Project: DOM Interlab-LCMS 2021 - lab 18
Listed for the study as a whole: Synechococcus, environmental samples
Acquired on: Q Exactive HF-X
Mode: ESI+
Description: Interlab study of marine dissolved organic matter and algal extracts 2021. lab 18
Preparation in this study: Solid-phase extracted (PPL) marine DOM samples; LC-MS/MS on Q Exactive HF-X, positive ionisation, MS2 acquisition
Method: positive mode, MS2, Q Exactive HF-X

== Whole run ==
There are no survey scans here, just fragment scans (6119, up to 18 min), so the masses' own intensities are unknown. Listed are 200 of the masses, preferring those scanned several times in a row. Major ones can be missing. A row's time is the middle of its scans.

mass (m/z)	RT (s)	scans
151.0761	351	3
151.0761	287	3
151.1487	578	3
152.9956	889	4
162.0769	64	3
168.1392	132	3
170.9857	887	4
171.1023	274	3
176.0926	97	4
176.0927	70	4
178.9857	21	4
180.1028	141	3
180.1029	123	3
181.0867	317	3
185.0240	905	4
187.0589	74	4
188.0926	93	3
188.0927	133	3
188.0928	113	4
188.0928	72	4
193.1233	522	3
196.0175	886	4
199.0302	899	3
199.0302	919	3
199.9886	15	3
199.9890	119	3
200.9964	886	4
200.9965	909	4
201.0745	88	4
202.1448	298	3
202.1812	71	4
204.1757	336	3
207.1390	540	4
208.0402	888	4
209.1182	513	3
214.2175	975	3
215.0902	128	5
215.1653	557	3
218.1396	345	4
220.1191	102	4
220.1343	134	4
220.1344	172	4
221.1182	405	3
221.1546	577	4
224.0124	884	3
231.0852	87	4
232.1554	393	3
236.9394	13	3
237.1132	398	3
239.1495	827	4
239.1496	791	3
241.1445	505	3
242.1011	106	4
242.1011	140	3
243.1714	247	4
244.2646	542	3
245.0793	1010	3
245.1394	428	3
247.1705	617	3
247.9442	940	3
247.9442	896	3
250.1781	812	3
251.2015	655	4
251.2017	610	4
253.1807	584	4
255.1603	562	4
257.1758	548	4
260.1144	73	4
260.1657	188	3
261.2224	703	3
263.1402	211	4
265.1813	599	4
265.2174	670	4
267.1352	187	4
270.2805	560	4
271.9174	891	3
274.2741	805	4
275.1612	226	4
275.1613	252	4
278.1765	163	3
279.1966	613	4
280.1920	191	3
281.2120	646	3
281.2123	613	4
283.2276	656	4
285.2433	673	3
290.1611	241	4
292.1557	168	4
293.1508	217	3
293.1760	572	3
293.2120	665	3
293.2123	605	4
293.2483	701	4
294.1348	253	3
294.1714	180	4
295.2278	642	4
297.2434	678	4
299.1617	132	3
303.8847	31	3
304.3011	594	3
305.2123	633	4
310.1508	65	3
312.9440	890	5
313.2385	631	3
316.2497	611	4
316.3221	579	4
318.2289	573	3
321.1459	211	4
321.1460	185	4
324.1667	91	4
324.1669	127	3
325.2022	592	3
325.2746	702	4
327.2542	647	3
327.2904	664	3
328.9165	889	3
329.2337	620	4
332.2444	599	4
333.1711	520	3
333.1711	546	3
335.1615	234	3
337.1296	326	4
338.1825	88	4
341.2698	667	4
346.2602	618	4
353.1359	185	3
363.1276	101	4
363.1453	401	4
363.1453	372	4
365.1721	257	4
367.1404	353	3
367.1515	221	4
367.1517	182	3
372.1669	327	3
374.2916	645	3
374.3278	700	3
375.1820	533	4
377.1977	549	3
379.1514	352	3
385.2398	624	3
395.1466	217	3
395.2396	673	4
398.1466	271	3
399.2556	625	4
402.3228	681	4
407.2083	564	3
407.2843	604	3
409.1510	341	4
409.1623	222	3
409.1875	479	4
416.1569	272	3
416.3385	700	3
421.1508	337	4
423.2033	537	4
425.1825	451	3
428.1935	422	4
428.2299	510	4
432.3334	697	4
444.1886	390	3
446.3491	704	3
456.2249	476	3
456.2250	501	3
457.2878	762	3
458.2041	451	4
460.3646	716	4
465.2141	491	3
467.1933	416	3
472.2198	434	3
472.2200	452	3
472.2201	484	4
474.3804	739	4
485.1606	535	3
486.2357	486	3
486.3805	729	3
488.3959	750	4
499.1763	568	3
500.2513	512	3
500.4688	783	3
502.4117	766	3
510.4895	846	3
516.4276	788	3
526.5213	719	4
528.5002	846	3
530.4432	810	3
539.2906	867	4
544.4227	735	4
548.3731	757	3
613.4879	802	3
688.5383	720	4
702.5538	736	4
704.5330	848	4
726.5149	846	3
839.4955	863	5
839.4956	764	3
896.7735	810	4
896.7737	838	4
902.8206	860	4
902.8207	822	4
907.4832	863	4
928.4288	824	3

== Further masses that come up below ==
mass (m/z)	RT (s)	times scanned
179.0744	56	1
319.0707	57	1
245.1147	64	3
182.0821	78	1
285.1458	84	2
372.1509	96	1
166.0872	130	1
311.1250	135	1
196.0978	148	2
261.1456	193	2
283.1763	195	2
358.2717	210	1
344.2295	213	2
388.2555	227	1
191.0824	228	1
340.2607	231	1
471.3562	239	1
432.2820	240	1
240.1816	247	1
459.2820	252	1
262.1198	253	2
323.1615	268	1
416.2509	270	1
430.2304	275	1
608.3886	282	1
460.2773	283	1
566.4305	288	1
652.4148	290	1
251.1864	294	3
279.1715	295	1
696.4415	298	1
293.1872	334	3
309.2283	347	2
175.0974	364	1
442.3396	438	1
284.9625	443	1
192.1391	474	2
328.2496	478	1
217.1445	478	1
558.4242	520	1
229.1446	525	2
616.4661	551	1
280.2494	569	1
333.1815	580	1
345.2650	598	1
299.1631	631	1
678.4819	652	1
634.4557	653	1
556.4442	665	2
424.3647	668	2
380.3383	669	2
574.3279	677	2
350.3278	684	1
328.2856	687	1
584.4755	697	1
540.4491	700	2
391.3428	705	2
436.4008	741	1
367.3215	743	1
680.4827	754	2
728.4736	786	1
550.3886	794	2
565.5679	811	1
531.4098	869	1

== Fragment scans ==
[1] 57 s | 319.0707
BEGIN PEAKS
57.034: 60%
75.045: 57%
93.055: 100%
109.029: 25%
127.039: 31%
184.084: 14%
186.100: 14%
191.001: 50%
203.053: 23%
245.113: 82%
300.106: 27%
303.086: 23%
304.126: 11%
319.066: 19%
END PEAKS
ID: [M+H]+ of C9H18O10S; a weak lead is O=S(=O)(O)CC1OC(OCC(O)CO)C(O)C(O)C1O or something close to it. (p = 0.65). Class: Glycerolipids. This ion alone may not settle the call.
Peaks:
- 57.034 C3H5O+
- 75.045 C3H7O2+
- 93.055 C3H9O3+
- 109.029 C6H5O2+
- 127.039 C6H7O3+
- 191.001 C6H7O5S+

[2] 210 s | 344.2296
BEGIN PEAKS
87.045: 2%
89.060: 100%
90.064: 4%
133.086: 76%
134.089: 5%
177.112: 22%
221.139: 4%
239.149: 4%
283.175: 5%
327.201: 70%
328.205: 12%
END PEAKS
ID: heptaethylene glycol, OCCOCCOCCOCCOCCOCCOCCO; C14H30O8, [M+NH4]+. No standard was run. (p = 0.96). Class: Organooxygen compounds.
Structure candidates for C14H30O8 [M+NH4]+, most likely first:
- heptaethylene glycol, OCCOCCOCCOCCOCCOCCOCCO 0.96
- not listed 0.04
Peaks:
- 89.060 C4H9O2+
- 133.086 C6H13O3+
- 177.112 C8H17O4+
- 283.175 C12H27O7+ loss of C2H7NO
- 327.201 C14H31O8+ loss of NH3

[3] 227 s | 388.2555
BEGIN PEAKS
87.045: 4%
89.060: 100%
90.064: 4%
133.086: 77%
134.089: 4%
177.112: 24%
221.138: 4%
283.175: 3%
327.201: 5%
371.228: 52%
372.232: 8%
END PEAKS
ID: Octaethylene glycol, OCCOCCOCCOCCOCCOCCOCCOCCO; C16H34O9, [M+NH4]+. No standard was run. (p = 0.91). Class: Organooxygen compounds.
Structure candidates for C16H34O9 [M+NH4]+, most likely first:
- Octaethylene glycol, OCCOCCOCCOCCOCCOCCOCCOCCO 0.91
- not listed 0.09
Peaks:
- 89.060 C4H9O2+
- 133.086 C6H13O3+
- 177.112 C8H17O4+
- 327.201 C14H31O8+ loss of C2H7NO
- 371.228 C16H35O9+ loss of NH3

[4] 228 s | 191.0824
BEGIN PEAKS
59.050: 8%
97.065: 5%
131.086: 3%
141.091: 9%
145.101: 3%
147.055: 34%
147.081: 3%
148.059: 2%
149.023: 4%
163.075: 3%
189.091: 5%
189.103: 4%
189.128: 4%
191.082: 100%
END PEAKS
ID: [M+H]+ of C10H10N2O2; a weak lead is 3-(2-Hydroxyethyl)quinazolin-4(3H)-one, O=c1c2ccccc2ncn1CCO or something close to it. (p = 0.50).
Structure candidates for C10H10N2O2 [M+H]+, most likely first:
- 3-(2-Hydroxyethyl)quinazolin-4(3H)-one, O=c1c2ccccc2ncn1CCO 0.16
- not listed 0.84
Peaks:
- 59.050 C3H7O+
- 97.065 C6H9O+ loss of C4H2N2O
- 147.055 C8H7N2O+ loss of C2H4O
- 191.082 C10H11N2O2+ precursor

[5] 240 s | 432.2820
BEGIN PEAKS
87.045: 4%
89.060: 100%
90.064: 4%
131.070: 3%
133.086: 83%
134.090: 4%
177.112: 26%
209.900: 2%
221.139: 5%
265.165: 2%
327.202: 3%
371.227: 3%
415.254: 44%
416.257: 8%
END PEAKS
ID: [M+NH4]+ of C18H38O10, probably Nonaethylene glycol, OCCOCCOCCOCCOCCOCCOCCOCCOCCO. (p = 0.87). Class: Organooxygen compounds.
Structure candidates for C18H38O10 [M+NH4]+, most likely first:
- Nonaethylene glycol, OCCOCCOCCOCCOCCOCCOCCOCCOCCO 0.87
- not listed 0.13
Peaks:
- 87.045 C4H7O2+
- 89.060 C4H9O2+
- 133.086 C6H13O3+
- 177.112 C8H17O4+
- 221.139 C10H21O5+
- 415.254 C18H39O10+ loss of NH3

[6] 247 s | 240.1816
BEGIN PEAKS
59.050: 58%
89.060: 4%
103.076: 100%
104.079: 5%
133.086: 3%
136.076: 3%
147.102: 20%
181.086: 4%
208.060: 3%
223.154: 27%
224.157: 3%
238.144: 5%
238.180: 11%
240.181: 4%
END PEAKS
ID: [M+NH4]+ of C10H22O5, probably Tetraglyme, COCCOCCOCCOCCOC. (p = 0.76).
Structure candidates for C10H22O5 [M+NH4]+, most likely first:
- Tetraglyme, COCCOCCOCCOCCOC 0.76
- not listed 0.24
Peaks:
- 59.050 C3H7O+
- 103.076 C5H11O2+
- 147.102 C7H15O3+
- 223.154 C10H23O5+ loss of NH3
- 240.181 C10H26NO5+ precursor

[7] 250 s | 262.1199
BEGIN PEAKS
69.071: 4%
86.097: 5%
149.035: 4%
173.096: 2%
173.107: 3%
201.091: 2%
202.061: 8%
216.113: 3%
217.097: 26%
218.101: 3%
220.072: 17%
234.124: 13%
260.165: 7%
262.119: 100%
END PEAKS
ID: Formula C13H15N3O3, ion [M+H]+. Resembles Imazapyr (CC(C)C1(C)N=C(c2ncccc2C(=O)O)NC1=O) but not peak for peak; possibly an isomer.
Peaks:
- 69.071 C5H9+
- 86.097 C5H12N+
- 149.035 C7H5N2O2+
- 173.107 C11H13N2+ loss of C2H3NO3
- 202.061 C10H8N3O2+ loss of C3H8O
- 216.113 C12H14N3O+ loss of CH2O2
- 217.097 C12H13N2O2+ loss of CH3NO
- 220.072 C10H10N3O3+ loss of C3H6
- 234.124 C12H16N3O2+ loss of CO
- 262.119 C13H16N3O3+ precursor

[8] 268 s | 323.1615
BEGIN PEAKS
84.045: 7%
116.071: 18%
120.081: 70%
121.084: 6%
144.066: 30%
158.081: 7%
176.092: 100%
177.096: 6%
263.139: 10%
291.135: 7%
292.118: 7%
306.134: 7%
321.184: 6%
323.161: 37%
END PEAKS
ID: Likely COC(=O)CCC(NC(=O)C(N)Cc1ccccc1)C(=O)OC or a close isomer (C16H22N2O5, [M+H]+). (p = 0.70). Class: Carboxylic acids and derivatives.
Peaks:
- 84.045 C4H6NO+
- 116.071 C5H10NO2+
- 120.081 C8H10N+
- 144.066 C6H10NO3+
- 158.081 C7H12NO3+
- 176.092 C7H14NO4+
- 263.139 C14H19N2O3+ loss of C2H4O2
- 291.135 C15H19N2O4+ loss of CH4O
- 292.118 C15H18NO5+ loss of CH5N
- 306.134 C16H20NO5+ loss of NH3
- 323.161 C16H23N2O5+ precursor

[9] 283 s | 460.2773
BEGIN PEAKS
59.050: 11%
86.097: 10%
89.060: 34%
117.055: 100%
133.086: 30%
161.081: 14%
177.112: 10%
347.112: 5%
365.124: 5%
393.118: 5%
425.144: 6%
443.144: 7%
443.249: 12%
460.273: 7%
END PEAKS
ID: Tentatively COC(=O)COCCOCCOCCOCCOCCOCCOCCOCCO (C19H38O11, [M+NH4]+). (p = 0.70). Class: Carboxylic acids and derivatives.
Structure candidates for C19H38O11 [M+NH4]+, most likely first:
- COC(=O)COCCOCCOCCOCCOCCOCCOCCOCCO 0.70
- O=C(O)CCOCCOCCOCCOCCOCCOCCOCCOCCO 0.05
- not listed 0.25
Peaks:
- 59.050 C3H7O+
- 89.060 C4H9O2+
- 117.055 C5H9O3+
- 133.086 C6H13O3+
- 161.081 C7H13O4+
- 177.112 C8H17O4+
- 443.249 C19H39O11+ loss of NH3
- 460.273 C19H42NO11+ precursor

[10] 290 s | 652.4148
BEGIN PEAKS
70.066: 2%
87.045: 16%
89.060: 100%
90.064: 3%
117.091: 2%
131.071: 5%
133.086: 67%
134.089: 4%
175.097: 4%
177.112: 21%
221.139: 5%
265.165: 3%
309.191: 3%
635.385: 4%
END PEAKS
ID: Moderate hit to HO-PEG14-OH, OCCOCCOCCOCCOCCOCCOCCOCCOCCOCCOCCOCCOCCOCCO; C28H58O15 as [M+NH4]+. The formula is firmer than the structure.
Peaks:
- 87.045 C4H7O2+
- 89.060 C4H9O2+
- 117.091 C6H13O2+
- 131.071 C6H11O3+
- 133.086 C6H13O3+
- 175.097 C8H15O4+
- 177.112 C8H17O4+
- 221.139 C10H21O5+
- 635.385 C28H59O15+ loss of NH3

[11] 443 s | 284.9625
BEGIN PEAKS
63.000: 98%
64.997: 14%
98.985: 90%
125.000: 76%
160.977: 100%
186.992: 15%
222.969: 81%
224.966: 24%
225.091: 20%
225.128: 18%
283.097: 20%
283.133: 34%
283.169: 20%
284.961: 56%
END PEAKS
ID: Tentatively Tris(2-chloroethyl) phosphate, O=P(OCCCl)(OCCCl)OCCCl (C6H12Cl3O4P, [M+H]+). (p = 0.69).
Structure candidates for C6H12Cl3O4P [M+H]+, most likely first:
- Tris(2-chloroethyl) phosphate, O=P(OCCCl)(OCCCl)OCCCl 0.69
- not listed 0.31

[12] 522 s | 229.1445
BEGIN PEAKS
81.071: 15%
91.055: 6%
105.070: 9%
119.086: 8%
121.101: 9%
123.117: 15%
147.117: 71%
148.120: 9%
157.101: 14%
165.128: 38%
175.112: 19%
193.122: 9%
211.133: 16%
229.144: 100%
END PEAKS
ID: Level 3: C12H20O4 | [M+H]+ | FA 12:2;O2 or isomer. Compound class: fatty acid.
Peaks:
- 81.071 C6H9+
- 91.055 C7H7+
- 105.070 C8H9+
- 119.086 C9H11+
- 121.101 C9H13+
- 123.117 C9H15+
- 147.117 C11H15+
- 157.101 C12H13+
- 165.128 C11H17O+ loss of CH2O2 + H2O
- 175.112 C12H15O+ loss of 3 H2O
- 193.122 C12H17O2+ loss of 2 H2O
- 229.144 C12H21O4+ precursor

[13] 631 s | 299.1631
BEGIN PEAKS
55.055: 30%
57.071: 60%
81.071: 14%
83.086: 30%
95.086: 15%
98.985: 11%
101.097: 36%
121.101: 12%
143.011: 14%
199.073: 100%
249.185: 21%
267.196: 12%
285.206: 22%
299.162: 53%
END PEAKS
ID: Tentatively Bis(2-butoxyethyl) hydrogen phosphate, CCCCOCCOP(=O)(O)OCCOCCCC (C12H27O6P, [M+H]+). (p = 0.69). Class: Organic phosphoric acids and derivatives.
Structure candidates for C12H27O6P [M+H]+, most likely first:
- Bis(2-butoxyethyl) hydrogen phosphate, CCCCOCCOP(=O)(O)OCCOCCCC 0.69
- bis[2-(2-methylpropoxy)ethyl] hydrogen phosphate, CC(C)COCCOP(=O)(O)OCCOCC(C)C 0.03
- not listed 0.28
Peaks:
- 55.055 C4H7+
- 57.071 C4H9+
- 81.071 C6H9+
- 83.086 C6H11+
- 95.086 C7H11+
- 98.985 H4O4P+
- 101.097 C6H13O+
- 121.101 C9H13+
- 143.011 C2H8O5P+
- 199.073 C6H16O5P+
- 299.162 C12H28O6P+ precursor

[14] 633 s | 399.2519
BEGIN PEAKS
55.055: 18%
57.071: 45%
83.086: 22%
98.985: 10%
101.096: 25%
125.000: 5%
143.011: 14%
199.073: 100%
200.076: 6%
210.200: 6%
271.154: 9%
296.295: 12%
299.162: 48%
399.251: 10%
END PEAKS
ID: [M+H]+, C18H39O7P, CCCCOCCOP(=O)(OCCOCCCC)OCCOCCCC, Tri(butoxyethyl)phosphate [level 2]. Class: Organic acids and derivatives > Organic phosphoric acids and derivatives.
Peaks:
- 55.055 C4H7+
- 57.071 C4H9+
- 83.086 C6H11+
- 101.096 C6H13O+
- 143.011 C2H8O5P+
- 199.073 C6H16O5P+
- 299.162 C12H28O6P+
- 399.251 C18H40O7P+ precursor

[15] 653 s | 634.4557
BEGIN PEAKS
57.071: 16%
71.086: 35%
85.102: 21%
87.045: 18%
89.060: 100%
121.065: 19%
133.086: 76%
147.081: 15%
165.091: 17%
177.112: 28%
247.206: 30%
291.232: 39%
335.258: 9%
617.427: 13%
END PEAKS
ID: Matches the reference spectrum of Nonoxynol-9. Formula C33H60O10, ion [M+NH4]+, structure CCCCCCCCCc1ccc(OCCOCCOCCOCCOCCOCCOCCOCCOCCO)cc1. Belongs to Phenol ethers.
Peaks:
- 57.071 C4H9+
- 71.086 C5H11+
- 85.102 C6H13+
- 87.045 C4H7O2+
- 89.060 C4H9O2+
- 121.065 C8H9O+
- 133.086 C6H13O3+
- 147.081 C10H11O+
- 165.091 C10H13O2+
- 177.112 C8H17O4+
- 247.206 C17H27O+
- 291.232 C19H31O2+
- 335.258 C21H35O3+
- 617.427 C33H61O10+ loss of NH3

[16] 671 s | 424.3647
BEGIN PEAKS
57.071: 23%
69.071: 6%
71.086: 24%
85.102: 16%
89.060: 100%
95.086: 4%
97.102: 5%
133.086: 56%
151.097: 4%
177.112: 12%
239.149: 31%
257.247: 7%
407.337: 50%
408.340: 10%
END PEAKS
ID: Likely Laureth-5, CCCCCCCCCCCCOCCOCCOCCOCCOCCO or a close isomer (C22H46O6, [M+NH4]+). (p = 0.79). Class: Organooxygen compounds.
Peaks:
- 57.071 C4H9+
- 69.071 C5H9+
- 71.086 C5H11+
- 85.102 C6H13+
- 95.086 C7H11+
- 97.102 C7H13+
- 151.097 C6H15O4+
- 239.149 C10H23O6+
- 407.337 C22H47O6+ loss of NH3

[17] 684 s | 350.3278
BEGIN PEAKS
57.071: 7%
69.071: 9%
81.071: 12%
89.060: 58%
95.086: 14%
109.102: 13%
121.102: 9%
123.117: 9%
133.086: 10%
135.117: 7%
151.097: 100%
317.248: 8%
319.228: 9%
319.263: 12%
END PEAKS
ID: [M+NH4]+ of C19H40O4; a weak lead is 2-[2-(2-tridecoxyethoxy)ethoxy]ethanol, CCCCCCCCCCCCCOCCOCCOCCO or something close to it. (p = 0.51).
Structure candidates for C19H40O4 [M+NH4]+, most likely first:
- 2-[2-(2-tridecoxyethoxy)ethoxy]ethanol, CCCCCCCCCCCCCOCCOCCOCCO 0.38
- 2-[2-(2-tridecan-2-yloxyethoxy)ethoxy]ethanol, CCCCCCCCCCCC(C)OCCOCCOCCO 0.05
- 2-[2-[2-(11-methyldodecoxy)ethoxy]ethoxy]ethanol, CC(C)CCCCCCCCCCOCCOCCOCCO 0.04
- not listed 0.53
Peaks:
- 57.071 C4H9+
- 69.071 C5H9+
- 81.071 C6H9+
- 95.086 C7H11+
- 109.102 C8H13+
- 121.102 C9H13+
- 123.117 C9H15+
- 135.117 C10H15+
- 151.097 C6H15O4+

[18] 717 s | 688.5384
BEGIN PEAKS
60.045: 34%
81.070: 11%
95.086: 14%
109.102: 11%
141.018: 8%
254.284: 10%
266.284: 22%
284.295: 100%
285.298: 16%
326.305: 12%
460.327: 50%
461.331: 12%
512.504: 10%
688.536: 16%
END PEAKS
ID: Likely alpha-glucuronyl ceramide, CCCCCCCCCCCCCCCC(O)C(COC1OC(C(=O)O)C(O)C(O)C1O)NC(=O)CCCCCCCCCCCCC or a close isomer (C38H73NO9, [M+H]+). (p = 0.70).
Peaks:
- 60.045 C2H6NO+
- 81.070 C6H9+
- 95.086 C7H11+
- 109.102 C8H13+
- 141.018 C6H5O4+
- 254.284 C17H36N+
- 266.284 C18H36N+
- 284.295 C18H38NO+
- 326.305 C20H40NO2+
- 460.327 C24H46NO7+
- 512.504 C32H66NO3+
- 688.536 C38H74NO9+ precursor

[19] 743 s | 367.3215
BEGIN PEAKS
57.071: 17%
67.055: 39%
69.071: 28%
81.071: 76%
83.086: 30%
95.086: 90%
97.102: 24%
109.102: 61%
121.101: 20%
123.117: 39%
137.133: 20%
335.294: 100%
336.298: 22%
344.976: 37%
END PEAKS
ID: Tentatively the lipid FA 22:2;O methyl ester (C23H42O3, [M+H]+). (p = 0.55).
Peaks:
- 57.071 C4H9+
- 67.055 C5H7+
- 69.071 C5H9+
- 81.071 C6H9+
- 83.086 C6H11+
- 95.086 C7H11+
- 97.102 C7H13+
- 109.102 C8H13+
- 121.101 C9H13+
- 123.117 C9H15+
- 137.133 C10H17+
- 335.294 C22H39O2+ loss of CH4O

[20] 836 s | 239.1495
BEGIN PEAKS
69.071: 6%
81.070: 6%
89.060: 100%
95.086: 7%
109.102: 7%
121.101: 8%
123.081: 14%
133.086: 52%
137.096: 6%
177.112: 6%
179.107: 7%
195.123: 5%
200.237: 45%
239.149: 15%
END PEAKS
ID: [M+H]+ of C10H22O6, probably pentaethylene glycol, OCCOCCOCCOCCOCCO. (p = 0.83). Class: Organooxygen compounds.
Structure candidates for C10H22O6 [M+H]+, most likely first:
- pentaethylene glycol, OCCOCCOCCOCCOCCO 0.83
- not listed 0.17
Peaks:
- 69.071 C5H9+
- 81.070 C6H9+
- 89.060 C4H9O2+
- 95.086 C7H11+
- 109.102 C8H13+
- 121.101 C9H13+
- 123.081 C8H11O+
- 133.086 C6H13O3+
- 137.096 C9H13O+
- 177.112 C8H17O4+ loss of C2H6O2
- 195.123 C8H19O5+ loss of C2H4O
- 239.149 C10H23O6+ precursor

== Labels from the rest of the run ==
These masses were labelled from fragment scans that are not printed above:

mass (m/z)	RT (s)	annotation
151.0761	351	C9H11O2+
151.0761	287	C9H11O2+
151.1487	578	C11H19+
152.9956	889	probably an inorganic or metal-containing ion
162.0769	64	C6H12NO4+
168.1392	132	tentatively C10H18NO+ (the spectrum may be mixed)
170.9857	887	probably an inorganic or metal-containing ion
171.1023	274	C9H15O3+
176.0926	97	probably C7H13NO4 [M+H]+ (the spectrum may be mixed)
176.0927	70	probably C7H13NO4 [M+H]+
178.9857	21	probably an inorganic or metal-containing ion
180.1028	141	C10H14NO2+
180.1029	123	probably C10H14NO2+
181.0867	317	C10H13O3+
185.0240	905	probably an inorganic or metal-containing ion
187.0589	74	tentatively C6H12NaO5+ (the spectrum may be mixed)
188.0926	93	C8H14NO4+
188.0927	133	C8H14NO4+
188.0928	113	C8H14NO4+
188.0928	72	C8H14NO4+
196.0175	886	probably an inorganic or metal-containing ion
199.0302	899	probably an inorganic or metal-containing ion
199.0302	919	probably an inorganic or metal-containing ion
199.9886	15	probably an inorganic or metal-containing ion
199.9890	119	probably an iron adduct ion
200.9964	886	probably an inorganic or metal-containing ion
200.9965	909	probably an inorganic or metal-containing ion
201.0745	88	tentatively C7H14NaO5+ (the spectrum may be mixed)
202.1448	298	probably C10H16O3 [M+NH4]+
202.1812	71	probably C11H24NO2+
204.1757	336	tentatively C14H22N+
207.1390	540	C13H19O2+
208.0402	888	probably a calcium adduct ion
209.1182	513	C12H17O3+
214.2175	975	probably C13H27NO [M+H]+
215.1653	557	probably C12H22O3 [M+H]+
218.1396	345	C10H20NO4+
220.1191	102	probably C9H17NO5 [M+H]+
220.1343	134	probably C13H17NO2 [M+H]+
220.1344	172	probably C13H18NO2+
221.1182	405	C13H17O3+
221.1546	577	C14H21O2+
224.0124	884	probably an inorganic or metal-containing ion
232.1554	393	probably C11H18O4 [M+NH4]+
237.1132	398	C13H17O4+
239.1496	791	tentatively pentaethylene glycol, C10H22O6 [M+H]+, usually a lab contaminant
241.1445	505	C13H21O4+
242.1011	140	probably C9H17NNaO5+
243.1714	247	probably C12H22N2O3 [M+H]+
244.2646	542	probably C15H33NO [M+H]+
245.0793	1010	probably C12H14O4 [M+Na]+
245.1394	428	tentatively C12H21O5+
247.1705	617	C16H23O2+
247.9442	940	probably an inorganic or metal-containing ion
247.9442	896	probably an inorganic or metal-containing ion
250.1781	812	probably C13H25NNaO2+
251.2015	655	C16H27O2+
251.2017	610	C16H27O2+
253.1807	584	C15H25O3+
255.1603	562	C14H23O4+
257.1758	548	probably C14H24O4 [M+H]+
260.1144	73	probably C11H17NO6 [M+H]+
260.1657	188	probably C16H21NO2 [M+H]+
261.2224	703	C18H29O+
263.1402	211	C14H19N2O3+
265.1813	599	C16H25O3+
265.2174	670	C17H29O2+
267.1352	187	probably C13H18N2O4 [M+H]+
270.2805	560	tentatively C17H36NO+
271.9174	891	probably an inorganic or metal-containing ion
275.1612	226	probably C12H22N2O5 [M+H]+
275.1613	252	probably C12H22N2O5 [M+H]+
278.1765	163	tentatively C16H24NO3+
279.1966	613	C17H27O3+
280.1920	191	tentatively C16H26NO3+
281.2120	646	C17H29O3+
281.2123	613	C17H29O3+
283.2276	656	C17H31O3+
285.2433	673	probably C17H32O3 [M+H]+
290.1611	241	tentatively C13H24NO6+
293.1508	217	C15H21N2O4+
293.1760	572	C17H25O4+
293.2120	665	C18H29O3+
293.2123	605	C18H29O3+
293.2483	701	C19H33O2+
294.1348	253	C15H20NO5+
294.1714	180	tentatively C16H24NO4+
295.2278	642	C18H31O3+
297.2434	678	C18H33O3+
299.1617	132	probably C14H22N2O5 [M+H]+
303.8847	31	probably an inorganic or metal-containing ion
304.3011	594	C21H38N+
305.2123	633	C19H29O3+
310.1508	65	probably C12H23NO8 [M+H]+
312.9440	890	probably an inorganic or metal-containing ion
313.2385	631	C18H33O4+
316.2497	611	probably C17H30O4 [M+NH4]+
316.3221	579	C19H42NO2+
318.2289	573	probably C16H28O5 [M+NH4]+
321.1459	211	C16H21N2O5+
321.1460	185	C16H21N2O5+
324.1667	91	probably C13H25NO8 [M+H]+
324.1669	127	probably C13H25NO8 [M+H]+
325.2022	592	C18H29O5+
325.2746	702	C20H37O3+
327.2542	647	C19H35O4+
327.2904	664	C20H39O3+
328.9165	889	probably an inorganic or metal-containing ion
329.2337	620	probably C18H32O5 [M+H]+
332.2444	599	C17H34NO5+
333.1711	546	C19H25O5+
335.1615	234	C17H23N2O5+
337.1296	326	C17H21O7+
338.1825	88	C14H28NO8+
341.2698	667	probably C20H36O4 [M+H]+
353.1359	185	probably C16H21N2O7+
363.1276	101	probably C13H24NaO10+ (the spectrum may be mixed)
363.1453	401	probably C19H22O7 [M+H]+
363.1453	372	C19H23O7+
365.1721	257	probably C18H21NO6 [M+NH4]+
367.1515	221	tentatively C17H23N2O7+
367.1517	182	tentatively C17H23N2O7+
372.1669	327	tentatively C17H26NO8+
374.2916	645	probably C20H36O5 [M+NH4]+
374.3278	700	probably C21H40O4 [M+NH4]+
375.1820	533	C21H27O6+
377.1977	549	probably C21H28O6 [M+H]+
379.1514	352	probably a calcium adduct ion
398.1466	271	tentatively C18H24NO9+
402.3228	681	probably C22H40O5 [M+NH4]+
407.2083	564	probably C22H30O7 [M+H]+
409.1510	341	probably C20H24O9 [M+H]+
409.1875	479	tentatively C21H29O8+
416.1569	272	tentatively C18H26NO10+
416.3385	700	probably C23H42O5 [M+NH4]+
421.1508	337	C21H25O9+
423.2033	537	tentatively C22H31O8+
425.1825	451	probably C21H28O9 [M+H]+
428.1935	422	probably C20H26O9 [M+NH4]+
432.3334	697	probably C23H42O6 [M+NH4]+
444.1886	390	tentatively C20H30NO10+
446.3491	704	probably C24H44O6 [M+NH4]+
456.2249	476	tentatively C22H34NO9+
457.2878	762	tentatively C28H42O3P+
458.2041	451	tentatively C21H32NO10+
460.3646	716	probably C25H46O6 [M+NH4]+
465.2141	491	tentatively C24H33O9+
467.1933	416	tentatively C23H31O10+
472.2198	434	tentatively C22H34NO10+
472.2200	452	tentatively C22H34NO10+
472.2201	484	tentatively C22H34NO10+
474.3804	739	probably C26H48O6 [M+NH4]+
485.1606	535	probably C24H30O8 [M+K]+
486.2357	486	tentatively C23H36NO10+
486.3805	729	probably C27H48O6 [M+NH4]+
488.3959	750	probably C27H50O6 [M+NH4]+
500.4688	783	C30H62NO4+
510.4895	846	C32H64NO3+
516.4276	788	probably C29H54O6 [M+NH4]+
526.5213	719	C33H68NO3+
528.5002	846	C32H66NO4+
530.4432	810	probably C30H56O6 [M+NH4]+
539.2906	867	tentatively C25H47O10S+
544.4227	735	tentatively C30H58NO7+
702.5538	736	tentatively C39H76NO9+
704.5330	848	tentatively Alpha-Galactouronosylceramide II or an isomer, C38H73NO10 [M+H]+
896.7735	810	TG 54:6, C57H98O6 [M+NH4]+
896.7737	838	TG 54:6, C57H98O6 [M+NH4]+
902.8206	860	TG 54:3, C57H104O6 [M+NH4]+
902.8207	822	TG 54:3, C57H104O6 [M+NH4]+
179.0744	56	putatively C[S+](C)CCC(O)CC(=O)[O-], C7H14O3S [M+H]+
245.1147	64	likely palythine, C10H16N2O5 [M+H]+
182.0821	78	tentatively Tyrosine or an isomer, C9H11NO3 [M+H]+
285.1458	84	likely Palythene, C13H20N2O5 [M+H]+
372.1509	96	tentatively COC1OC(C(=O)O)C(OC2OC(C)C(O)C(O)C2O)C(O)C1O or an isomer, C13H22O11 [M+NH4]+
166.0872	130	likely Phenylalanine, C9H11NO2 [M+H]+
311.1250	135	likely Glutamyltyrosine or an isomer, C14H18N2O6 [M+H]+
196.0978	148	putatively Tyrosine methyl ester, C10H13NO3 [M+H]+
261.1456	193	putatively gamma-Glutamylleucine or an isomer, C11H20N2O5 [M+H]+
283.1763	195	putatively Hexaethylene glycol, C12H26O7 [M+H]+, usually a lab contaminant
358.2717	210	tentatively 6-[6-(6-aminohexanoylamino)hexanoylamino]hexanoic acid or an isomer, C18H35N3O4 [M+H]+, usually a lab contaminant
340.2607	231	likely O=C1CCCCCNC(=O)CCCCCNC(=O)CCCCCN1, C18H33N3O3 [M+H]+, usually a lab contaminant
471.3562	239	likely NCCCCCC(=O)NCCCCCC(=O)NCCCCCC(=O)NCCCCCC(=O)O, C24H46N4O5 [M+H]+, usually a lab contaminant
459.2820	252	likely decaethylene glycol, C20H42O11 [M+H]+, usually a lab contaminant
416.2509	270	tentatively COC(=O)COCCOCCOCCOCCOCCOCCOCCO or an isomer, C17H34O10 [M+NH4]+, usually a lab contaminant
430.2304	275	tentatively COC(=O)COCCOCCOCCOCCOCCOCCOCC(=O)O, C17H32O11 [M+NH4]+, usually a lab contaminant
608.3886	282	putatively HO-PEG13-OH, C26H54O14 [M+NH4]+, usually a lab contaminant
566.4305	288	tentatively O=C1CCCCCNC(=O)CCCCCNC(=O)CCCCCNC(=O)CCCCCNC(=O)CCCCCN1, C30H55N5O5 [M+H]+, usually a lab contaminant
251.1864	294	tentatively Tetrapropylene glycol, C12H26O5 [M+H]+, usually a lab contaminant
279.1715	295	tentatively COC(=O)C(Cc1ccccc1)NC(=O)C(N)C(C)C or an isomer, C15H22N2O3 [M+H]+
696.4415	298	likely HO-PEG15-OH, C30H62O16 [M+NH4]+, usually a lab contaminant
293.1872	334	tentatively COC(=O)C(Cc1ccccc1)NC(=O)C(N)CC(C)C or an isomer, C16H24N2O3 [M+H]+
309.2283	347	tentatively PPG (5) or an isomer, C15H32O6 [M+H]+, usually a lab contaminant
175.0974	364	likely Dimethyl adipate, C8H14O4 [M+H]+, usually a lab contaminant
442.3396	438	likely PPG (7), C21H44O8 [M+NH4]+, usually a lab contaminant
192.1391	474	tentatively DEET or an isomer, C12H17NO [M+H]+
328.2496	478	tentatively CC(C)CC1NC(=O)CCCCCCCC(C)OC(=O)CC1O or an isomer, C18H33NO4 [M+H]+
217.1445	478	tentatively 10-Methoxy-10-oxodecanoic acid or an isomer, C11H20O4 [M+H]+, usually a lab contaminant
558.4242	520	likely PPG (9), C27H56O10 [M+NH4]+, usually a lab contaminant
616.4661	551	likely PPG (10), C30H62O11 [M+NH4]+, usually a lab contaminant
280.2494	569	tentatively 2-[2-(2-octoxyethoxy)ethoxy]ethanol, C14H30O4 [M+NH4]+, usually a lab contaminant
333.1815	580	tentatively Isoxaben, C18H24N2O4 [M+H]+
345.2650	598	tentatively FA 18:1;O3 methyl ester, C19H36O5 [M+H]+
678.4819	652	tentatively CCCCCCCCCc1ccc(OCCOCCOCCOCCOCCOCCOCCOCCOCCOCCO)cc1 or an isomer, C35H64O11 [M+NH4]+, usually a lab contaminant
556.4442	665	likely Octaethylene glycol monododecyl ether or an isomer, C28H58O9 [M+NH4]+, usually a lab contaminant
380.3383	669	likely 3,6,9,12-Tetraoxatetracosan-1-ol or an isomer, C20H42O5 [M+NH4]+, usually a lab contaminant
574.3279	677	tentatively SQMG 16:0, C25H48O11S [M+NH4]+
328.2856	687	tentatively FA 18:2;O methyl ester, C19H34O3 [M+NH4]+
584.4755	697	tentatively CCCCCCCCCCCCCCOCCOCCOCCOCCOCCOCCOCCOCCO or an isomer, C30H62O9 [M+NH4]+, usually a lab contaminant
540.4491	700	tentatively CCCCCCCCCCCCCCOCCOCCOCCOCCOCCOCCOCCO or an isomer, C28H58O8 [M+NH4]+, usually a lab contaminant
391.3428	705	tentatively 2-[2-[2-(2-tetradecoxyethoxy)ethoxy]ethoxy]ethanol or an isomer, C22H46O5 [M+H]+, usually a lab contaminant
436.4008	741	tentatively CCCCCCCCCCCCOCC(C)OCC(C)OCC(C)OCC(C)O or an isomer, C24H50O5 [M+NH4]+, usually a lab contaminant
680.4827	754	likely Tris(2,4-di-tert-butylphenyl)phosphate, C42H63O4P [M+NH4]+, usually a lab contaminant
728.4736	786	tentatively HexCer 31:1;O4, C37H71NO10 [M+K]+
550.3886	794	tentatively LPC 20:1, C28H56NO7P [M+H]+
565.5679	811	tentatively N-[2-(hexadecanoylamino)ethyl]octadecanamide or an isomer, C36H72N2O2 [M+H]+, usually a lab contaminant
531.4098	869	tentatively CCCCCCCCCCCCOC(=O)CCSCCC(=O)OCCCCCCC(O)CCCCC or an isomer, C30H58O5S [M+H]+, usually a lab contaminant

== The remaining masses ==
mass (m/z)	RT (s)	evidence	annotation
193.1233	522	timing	probably [M+H-2H2O]+ of the molecule that gives 229.1446 (tentatively FA 12:2;O2 or an isomer)
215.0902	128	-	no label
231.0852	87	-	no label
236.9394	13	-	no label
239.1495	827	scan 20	likely pentaethylene glycol, C10H22O6 [M+H]+, usually a lab contaminant
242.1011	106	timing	probably [M+Na]+ of the molecule that gives 220.1191 (C9H17NO5)
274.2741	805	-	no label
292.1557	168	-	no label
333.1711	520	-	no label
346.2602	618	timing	probably [M+NH4]+ of the molecule that gives 329.2337 (C18H32O5)
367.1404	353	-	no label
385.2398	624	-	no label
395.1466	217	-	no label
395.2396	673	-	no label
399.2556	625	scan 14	putatively Tri(butoxyethyl)phosphate, C18H39O7P [M+H]+, usually a lab contaminant
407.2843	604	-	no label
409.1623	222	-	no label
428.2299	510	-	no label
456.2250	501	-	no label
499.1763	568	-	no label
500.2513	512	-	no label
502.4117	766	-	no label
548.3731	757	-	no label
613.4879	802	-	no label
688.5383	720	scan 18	likely alpha-glucuronyl ceramide or an isomer, C38H73NO9 [M+H]+
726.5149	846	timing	probably [M+Na]+ of the molecule that gives 704.5330 (tentatively Alpha-Galactouronosylceramide II or an isomer)
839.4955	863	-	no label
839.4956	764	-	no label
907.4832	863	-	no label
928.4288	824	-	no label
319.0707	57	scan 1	tentatively O=S(=O)(O)CC1OC(OCC(O)CO)C(O)C(O)C1O or an isomer, C9H18O10S [M+H]+
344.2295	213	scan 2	heptaethylene glycol, C14H30O8 [M+NH4]+, usually a lab contaminant
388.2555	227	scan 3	Octaethylene glycol, C16H34O9 [M+NH4]+, usually a lab contaminant
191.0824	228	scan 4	tentatively 3-(2-Hydroxyethyl)quinazolin-4(3H)-one or an isomer, C10H10N2O2 [M+H]+
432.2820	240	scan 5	likely Nonaethylene glycol, C18H38O10 [M+NH4]+, usually a lab contaminant
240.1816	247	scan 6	likely Tetraglyme, C10H22O5 [M+NH4]+, usually a lab contaminant
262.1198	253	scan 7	tentatively Imazapyr or an isomer, C13H15N3O3 [M+H]+
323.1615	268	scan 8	likely COC(=O)CCC(NC(=O)C(N)Cc1ccccc1)C(=O)OC or an isomer, C16H22N2O5 [M+H]+
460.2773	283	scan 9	tentatively COC(=O)COCCOCCOCCOCCOCCOCCOCCOCCO, C19H38O11 [M+NH4]+, usually a lab contaminant
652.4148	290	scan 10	tentatively HO-PEG14-OH or an isomer, C28H58O15 [M+NH4]+, usually a lab contaminant
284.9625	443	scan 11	tentatively Tris(2-chloroethyl) phosphate, C6H12Cl3O4P [M+H]+, usually a lab contaminant
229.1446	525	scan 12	tentatively FA 12:2;O2 or an isomer, C12H20O4 [M+H]+
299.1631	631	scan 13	tentatively Bis(2-butoxyethyl) hydrogen phosphate, C12H27O6P [M+H]+, usually a lab contaminant
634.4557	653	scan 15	putatively Nonoxynol-9, C33H60O10 [M+NH4]+, usually a lab contaminant
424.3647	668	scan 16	likely Laureth-5 or an isomer, C22H46O6 [M+NH4]+, usually a lab contaminant
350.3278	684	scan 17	tentatively 2-[2-(2-tridecoxyethoxy)ethoxy]ethanol or an isomer, C19H40O4 [M+NH4]+, usually a lab contaminant
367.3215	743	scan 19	tentatively FA 22:2;O methyl ester, C23H42O3 [M+H]+

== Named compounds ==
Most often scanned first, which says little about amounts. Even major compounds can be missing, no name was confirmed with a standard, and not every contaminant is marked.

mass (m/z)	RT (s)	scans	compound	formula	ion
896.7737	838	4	TG 54:6	C57H98O6	[M+NH4]+
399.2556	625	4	putatively Tri(butoxyethyl)phosphate, usually a lab contaminant	C18H39O7P	[M+H]+
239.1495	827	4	likely pentaethylene glycol, usually a lab contaminant	C10H22O6	[M+H]+
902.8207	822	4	TG 54:3	C57H104O6	[M+NH4]+
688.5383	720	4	likely alpha-glucuronyl ceramide or an isomer	C38H73NO9	[M+H]+
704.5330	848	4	tentatively Alpha-Galactouronosylceramide II or an isomer	C38H73NO10	[M+H]+
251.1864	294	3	tentatively Tetrapropylene glycol, usually a lab contaminant	C12H26O5	[M+H]+
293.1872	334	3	tentatively COC(=O)C(Cc1ccccc1)NC(=O)C(N)CC(C)C or an isomer	C16H24N2O3	[M+H]+
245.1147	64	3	likely palythine	C10H16N2O5	[M+H]+
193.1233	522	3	tentatively FA 12:2;O2 or an isomer	C12H20O4	probably [M+H-2H2O]+
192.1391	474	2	tentatively DEET or an isomer	C12H17NO	[M+H]+
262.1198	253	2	tentatively Imazapyr or an isomer	C13H15N3O3	[M+H]+
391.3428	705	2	tentatively 2-[2-[2-(2-tetradecoxyethoxy)ethoxy]ethoxy]ethanol or an isomer, usually a lab contaminant	C22H46O5	[M+H]+
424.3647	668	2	likely Laureth-5 or an isomer, usually a lab contaminant	C22H46O6	[M+NH4]+
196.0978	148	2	putatively Tyrosine methyl ester	C10H13NO3	[M+H]+
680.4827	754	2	likely Tris(2,4-di-tert-butylphenyl)phosphate, usually a lab contaminant	C42H63O4P	[M+NH4]+
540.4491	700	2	tentatively CCCCCCCCCCCCCCOCCOCCOCCOCCOCCOCCOCCO or an isomer, usually a lab contaminant	C28H58O8	[M+NH4]+
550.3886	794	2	tentatively LPC 20:1	C28H56NO7P	[M+H]+
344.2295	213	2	heptaethylene glycol, usually a lab contaminant	C14H30O8	[M+NH4]+
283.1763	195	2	putatively Hexaethylene glycol, usually a lab contaminant	C12H26O7	[M+H]+
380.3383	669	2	likely 3,6,9,12-Tetraoxatetracosan-1-ol or an isomer, usually a lab contaminant	C20H42O5	[M+NH4]+
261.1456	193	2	putatively gamma-Glutamylleucine or an isomer	C11H20N2O5	[M+H]+
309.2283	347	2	tentatively PPG (5) or an isomer, usually a lab contaminant	C15H32O6	[M+H]+
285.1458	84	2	likely Palythene	C13H20N2O5	[M+H]+
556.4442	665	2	likely Octaethylene glycol monododecyl ether or an isomer, usually a lab contaminant	C28H58O9	[M+NH4]+
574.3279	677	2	tentatively SQMG 16:0	C25H48O11S	[M+NH4]+
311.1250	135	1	likely Glutamyltyrosine or an isomer	C14H18N2O6	[M+H]+
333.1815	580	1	tentatively Isoxaben	C18H24N2O4	[M+H]+
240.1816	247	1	likely Tetraglyme, usually a lab contaminant	C10H22O5	[M+NH4]+
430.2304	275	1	tentatively COC(=O)COCCOCCOCCOCCOCCOCCOCC(=O)O, usually a lab contaminant	C17H32O11	[M+NH4]+
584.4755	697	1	tentatively CCCCCCCCCCCCCCOCCOCCOCCOCCOCCOCCOCCOCCO or an isomer, usually a lab contaminant	C30H62O9	[M+NH4]+
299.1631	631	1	tentatively Bis(2-butoxyethyl) hydrogen phosphate, usually a lab contaminant	C12H27O6P	[M+H]+
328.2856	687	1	tentatively FA 18:2;O methyl ester	C19H34O3	[M+NH4]+
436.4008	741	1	tentatively CCCCCCCCCCCCOCC(C)OCC(C)OCC(C)OCC(C)O or an isomer, usually a lab contaminant	C24H50O5	[M+NH4]+
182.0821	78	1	tentatively Tyrosine or an isomer	C9H11NO3	[M+H]+
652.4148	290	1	tentatively HO-PEG14-OH or an isomer, usually a lab contaminant	C28H58O15	[M+NH4]+
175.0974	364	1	likely Dimethyl adipate, usually a lab contaminant	C8H14O4	[M+H]+
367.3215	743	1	tentatively FA 22:2;O methyl ester	C23H42O3	[M+H]+
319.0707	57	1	tentatively O=S(=O)(O)CC1OC(OCC(O)CO)C(O)C(O)C1O or an isomer	C9H18O10S	[M+H]+
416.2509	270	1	tentatively COC(=O)COCCOCCOCCOCCOCCOCCOCCO or an isomer, usually a lab contaminant	C17H34O10	[M+NH4]+
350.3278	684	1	tentatively 2-[2-(2-tridecoxyethoxy)ethoxy]ethanol or an isomer, usually a lab contaminant	C19H40O4	[M+NH4]+
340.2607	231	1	likely O=C1CCCCCNC(=O)CCCCCNC(=O)CCCCCN1, usually a lab contaminant	C18H33N3O3	[M+H]+
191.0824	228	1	tentatively 3-(2-Hydroxyethyl)quinazolin-4(3H)-one or an isomer	C10H10N2O2	[M+H]+
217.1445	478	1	tentatively 10-Methoxy-10-oxodecanoic acid or an isomer, usually a lab contaminant	C11H20O4	[M+H]+
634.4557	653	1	putatively Nonoxynol-9, usually a lab contaminant	C33H60O10	[M+NH4]+
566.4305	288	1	tentatively O=C1CCCCCNC(=O)CCCCCNC(=O)CCCCCNC(=O)CCCCCNC(=O)CCCCCN1, usually a lab contaminant	C30H55N5O5	[M+H]+
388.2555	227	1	Octaethylene glycol, usually a lab contaminant	C16H34O9	[M+NH4]+
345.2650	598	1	tentatively FA 18:1;O3 methyl ester	C19H36O5	[M+H]+
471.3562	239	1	likely NCCCCCC(=O)NCCCCCC(=O)NCCCCCC(=O)NCCCCCC(=O)O, usually a lab contaminant	C24H46N4O5	[M+H]+
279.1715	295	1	tentatively COC(=O)C(Cc1ccccc1)NC(=O)C(N)C(C)C or an isomer	C15H22N2O3	[M+H]+
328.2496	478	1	tentatively CC(C)CC1NC(=O)CCCCCCCC(C)OC(=O)CC1O or an isomer	C18H33NO4	[M+H]+
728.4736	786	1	tentatively HexCer 31:1;O4	C37H71NO10	[M+K]+
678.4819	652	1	tentatively CCCCCCCCCc1ccc(OCCOCCOCCOCCOCCOCCOCCOCCOCCOCCO)cc1 or an isomer, usually a lab contaminant	C35H64O11	[M+NH4]+
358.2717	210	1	tentatively 6-[6-(6-aminohexanoylamino)hexanoylamino]hexanoic acid or an isomer, usually a lab contaminant	C18H35N3O4	[M+H]+
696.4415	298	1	likely HO-PEG15-OH, usually a lab contaminant	C30H62O16	[M+NH4]+
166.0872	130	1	likely Phenylalanine	C9H11NO2	[M+H]+
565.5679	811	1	tentatively N-[2-(hexadecanoylamino)ethyl]octadecanamide or an isomer, usually a lab contaminant	C36H72N2O2	[M+H]+
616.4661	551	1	likely PPG (10), usually a lab contaminant	C30H62O11	[M+NH4]+
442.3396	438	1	likely PPG (7), usually a lab contaminant	C21H44O8	[M+NH4]+
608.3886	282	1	putatively HO-PEG13-OH, usually a lab contaminant	C26H54O14	[M+NH4]+
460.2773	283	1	tentatively COC(=O)COCCOCCOCCOCCOCCOCCOCCOCCO, usually a lab contaminant	C19H38O11	[M+NH4]+
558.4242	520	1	likely PPG (9), usually a lab contaminant	C27H56O10	[M+NH4]+
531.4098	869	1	tentatively CCCCCCCCCCCCOC(=O)CCSCCC(=O)OCCCCCCC(O)CCCCC or an isomer, usually a lab contaminant	C30H58O5S	[M+H]+
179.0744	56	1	putatively C[S+](C)CCC(O)CC(=O)[O-]	C7H14O3S	[M+H]+
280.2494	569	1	tentatively 2-[2-(2-octoxyethoxy)ethoxy]ethanol, usually a lab contaminant	C14H30O4	[M+NH4]+
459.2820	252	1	likely decaethylene glycol, usually a lab contaminant	C20H42O11	[M+H]+
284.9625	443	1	tentatively Tris(2-chloroethyl) phosphate, usually a lab contaminant	C6H12Cl3O4P	[M+H]+
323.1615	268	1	likely COC(=O)CCC(NC(=O)C(N)Cc1ccccc1)C(=O)OC or an isomer	C16H22N2O5	[M+H]+
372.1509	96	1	tentatively COC1OC(C(=O)O)C(OC2OC(C)C(O)C(O)C2O)C(O)C1O or an isomer	C13H22O11	[M+NH4]+
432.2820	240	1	likely Nonaethylene glycol, usually a lab contaminant	C18H38O10	[M+NH4]+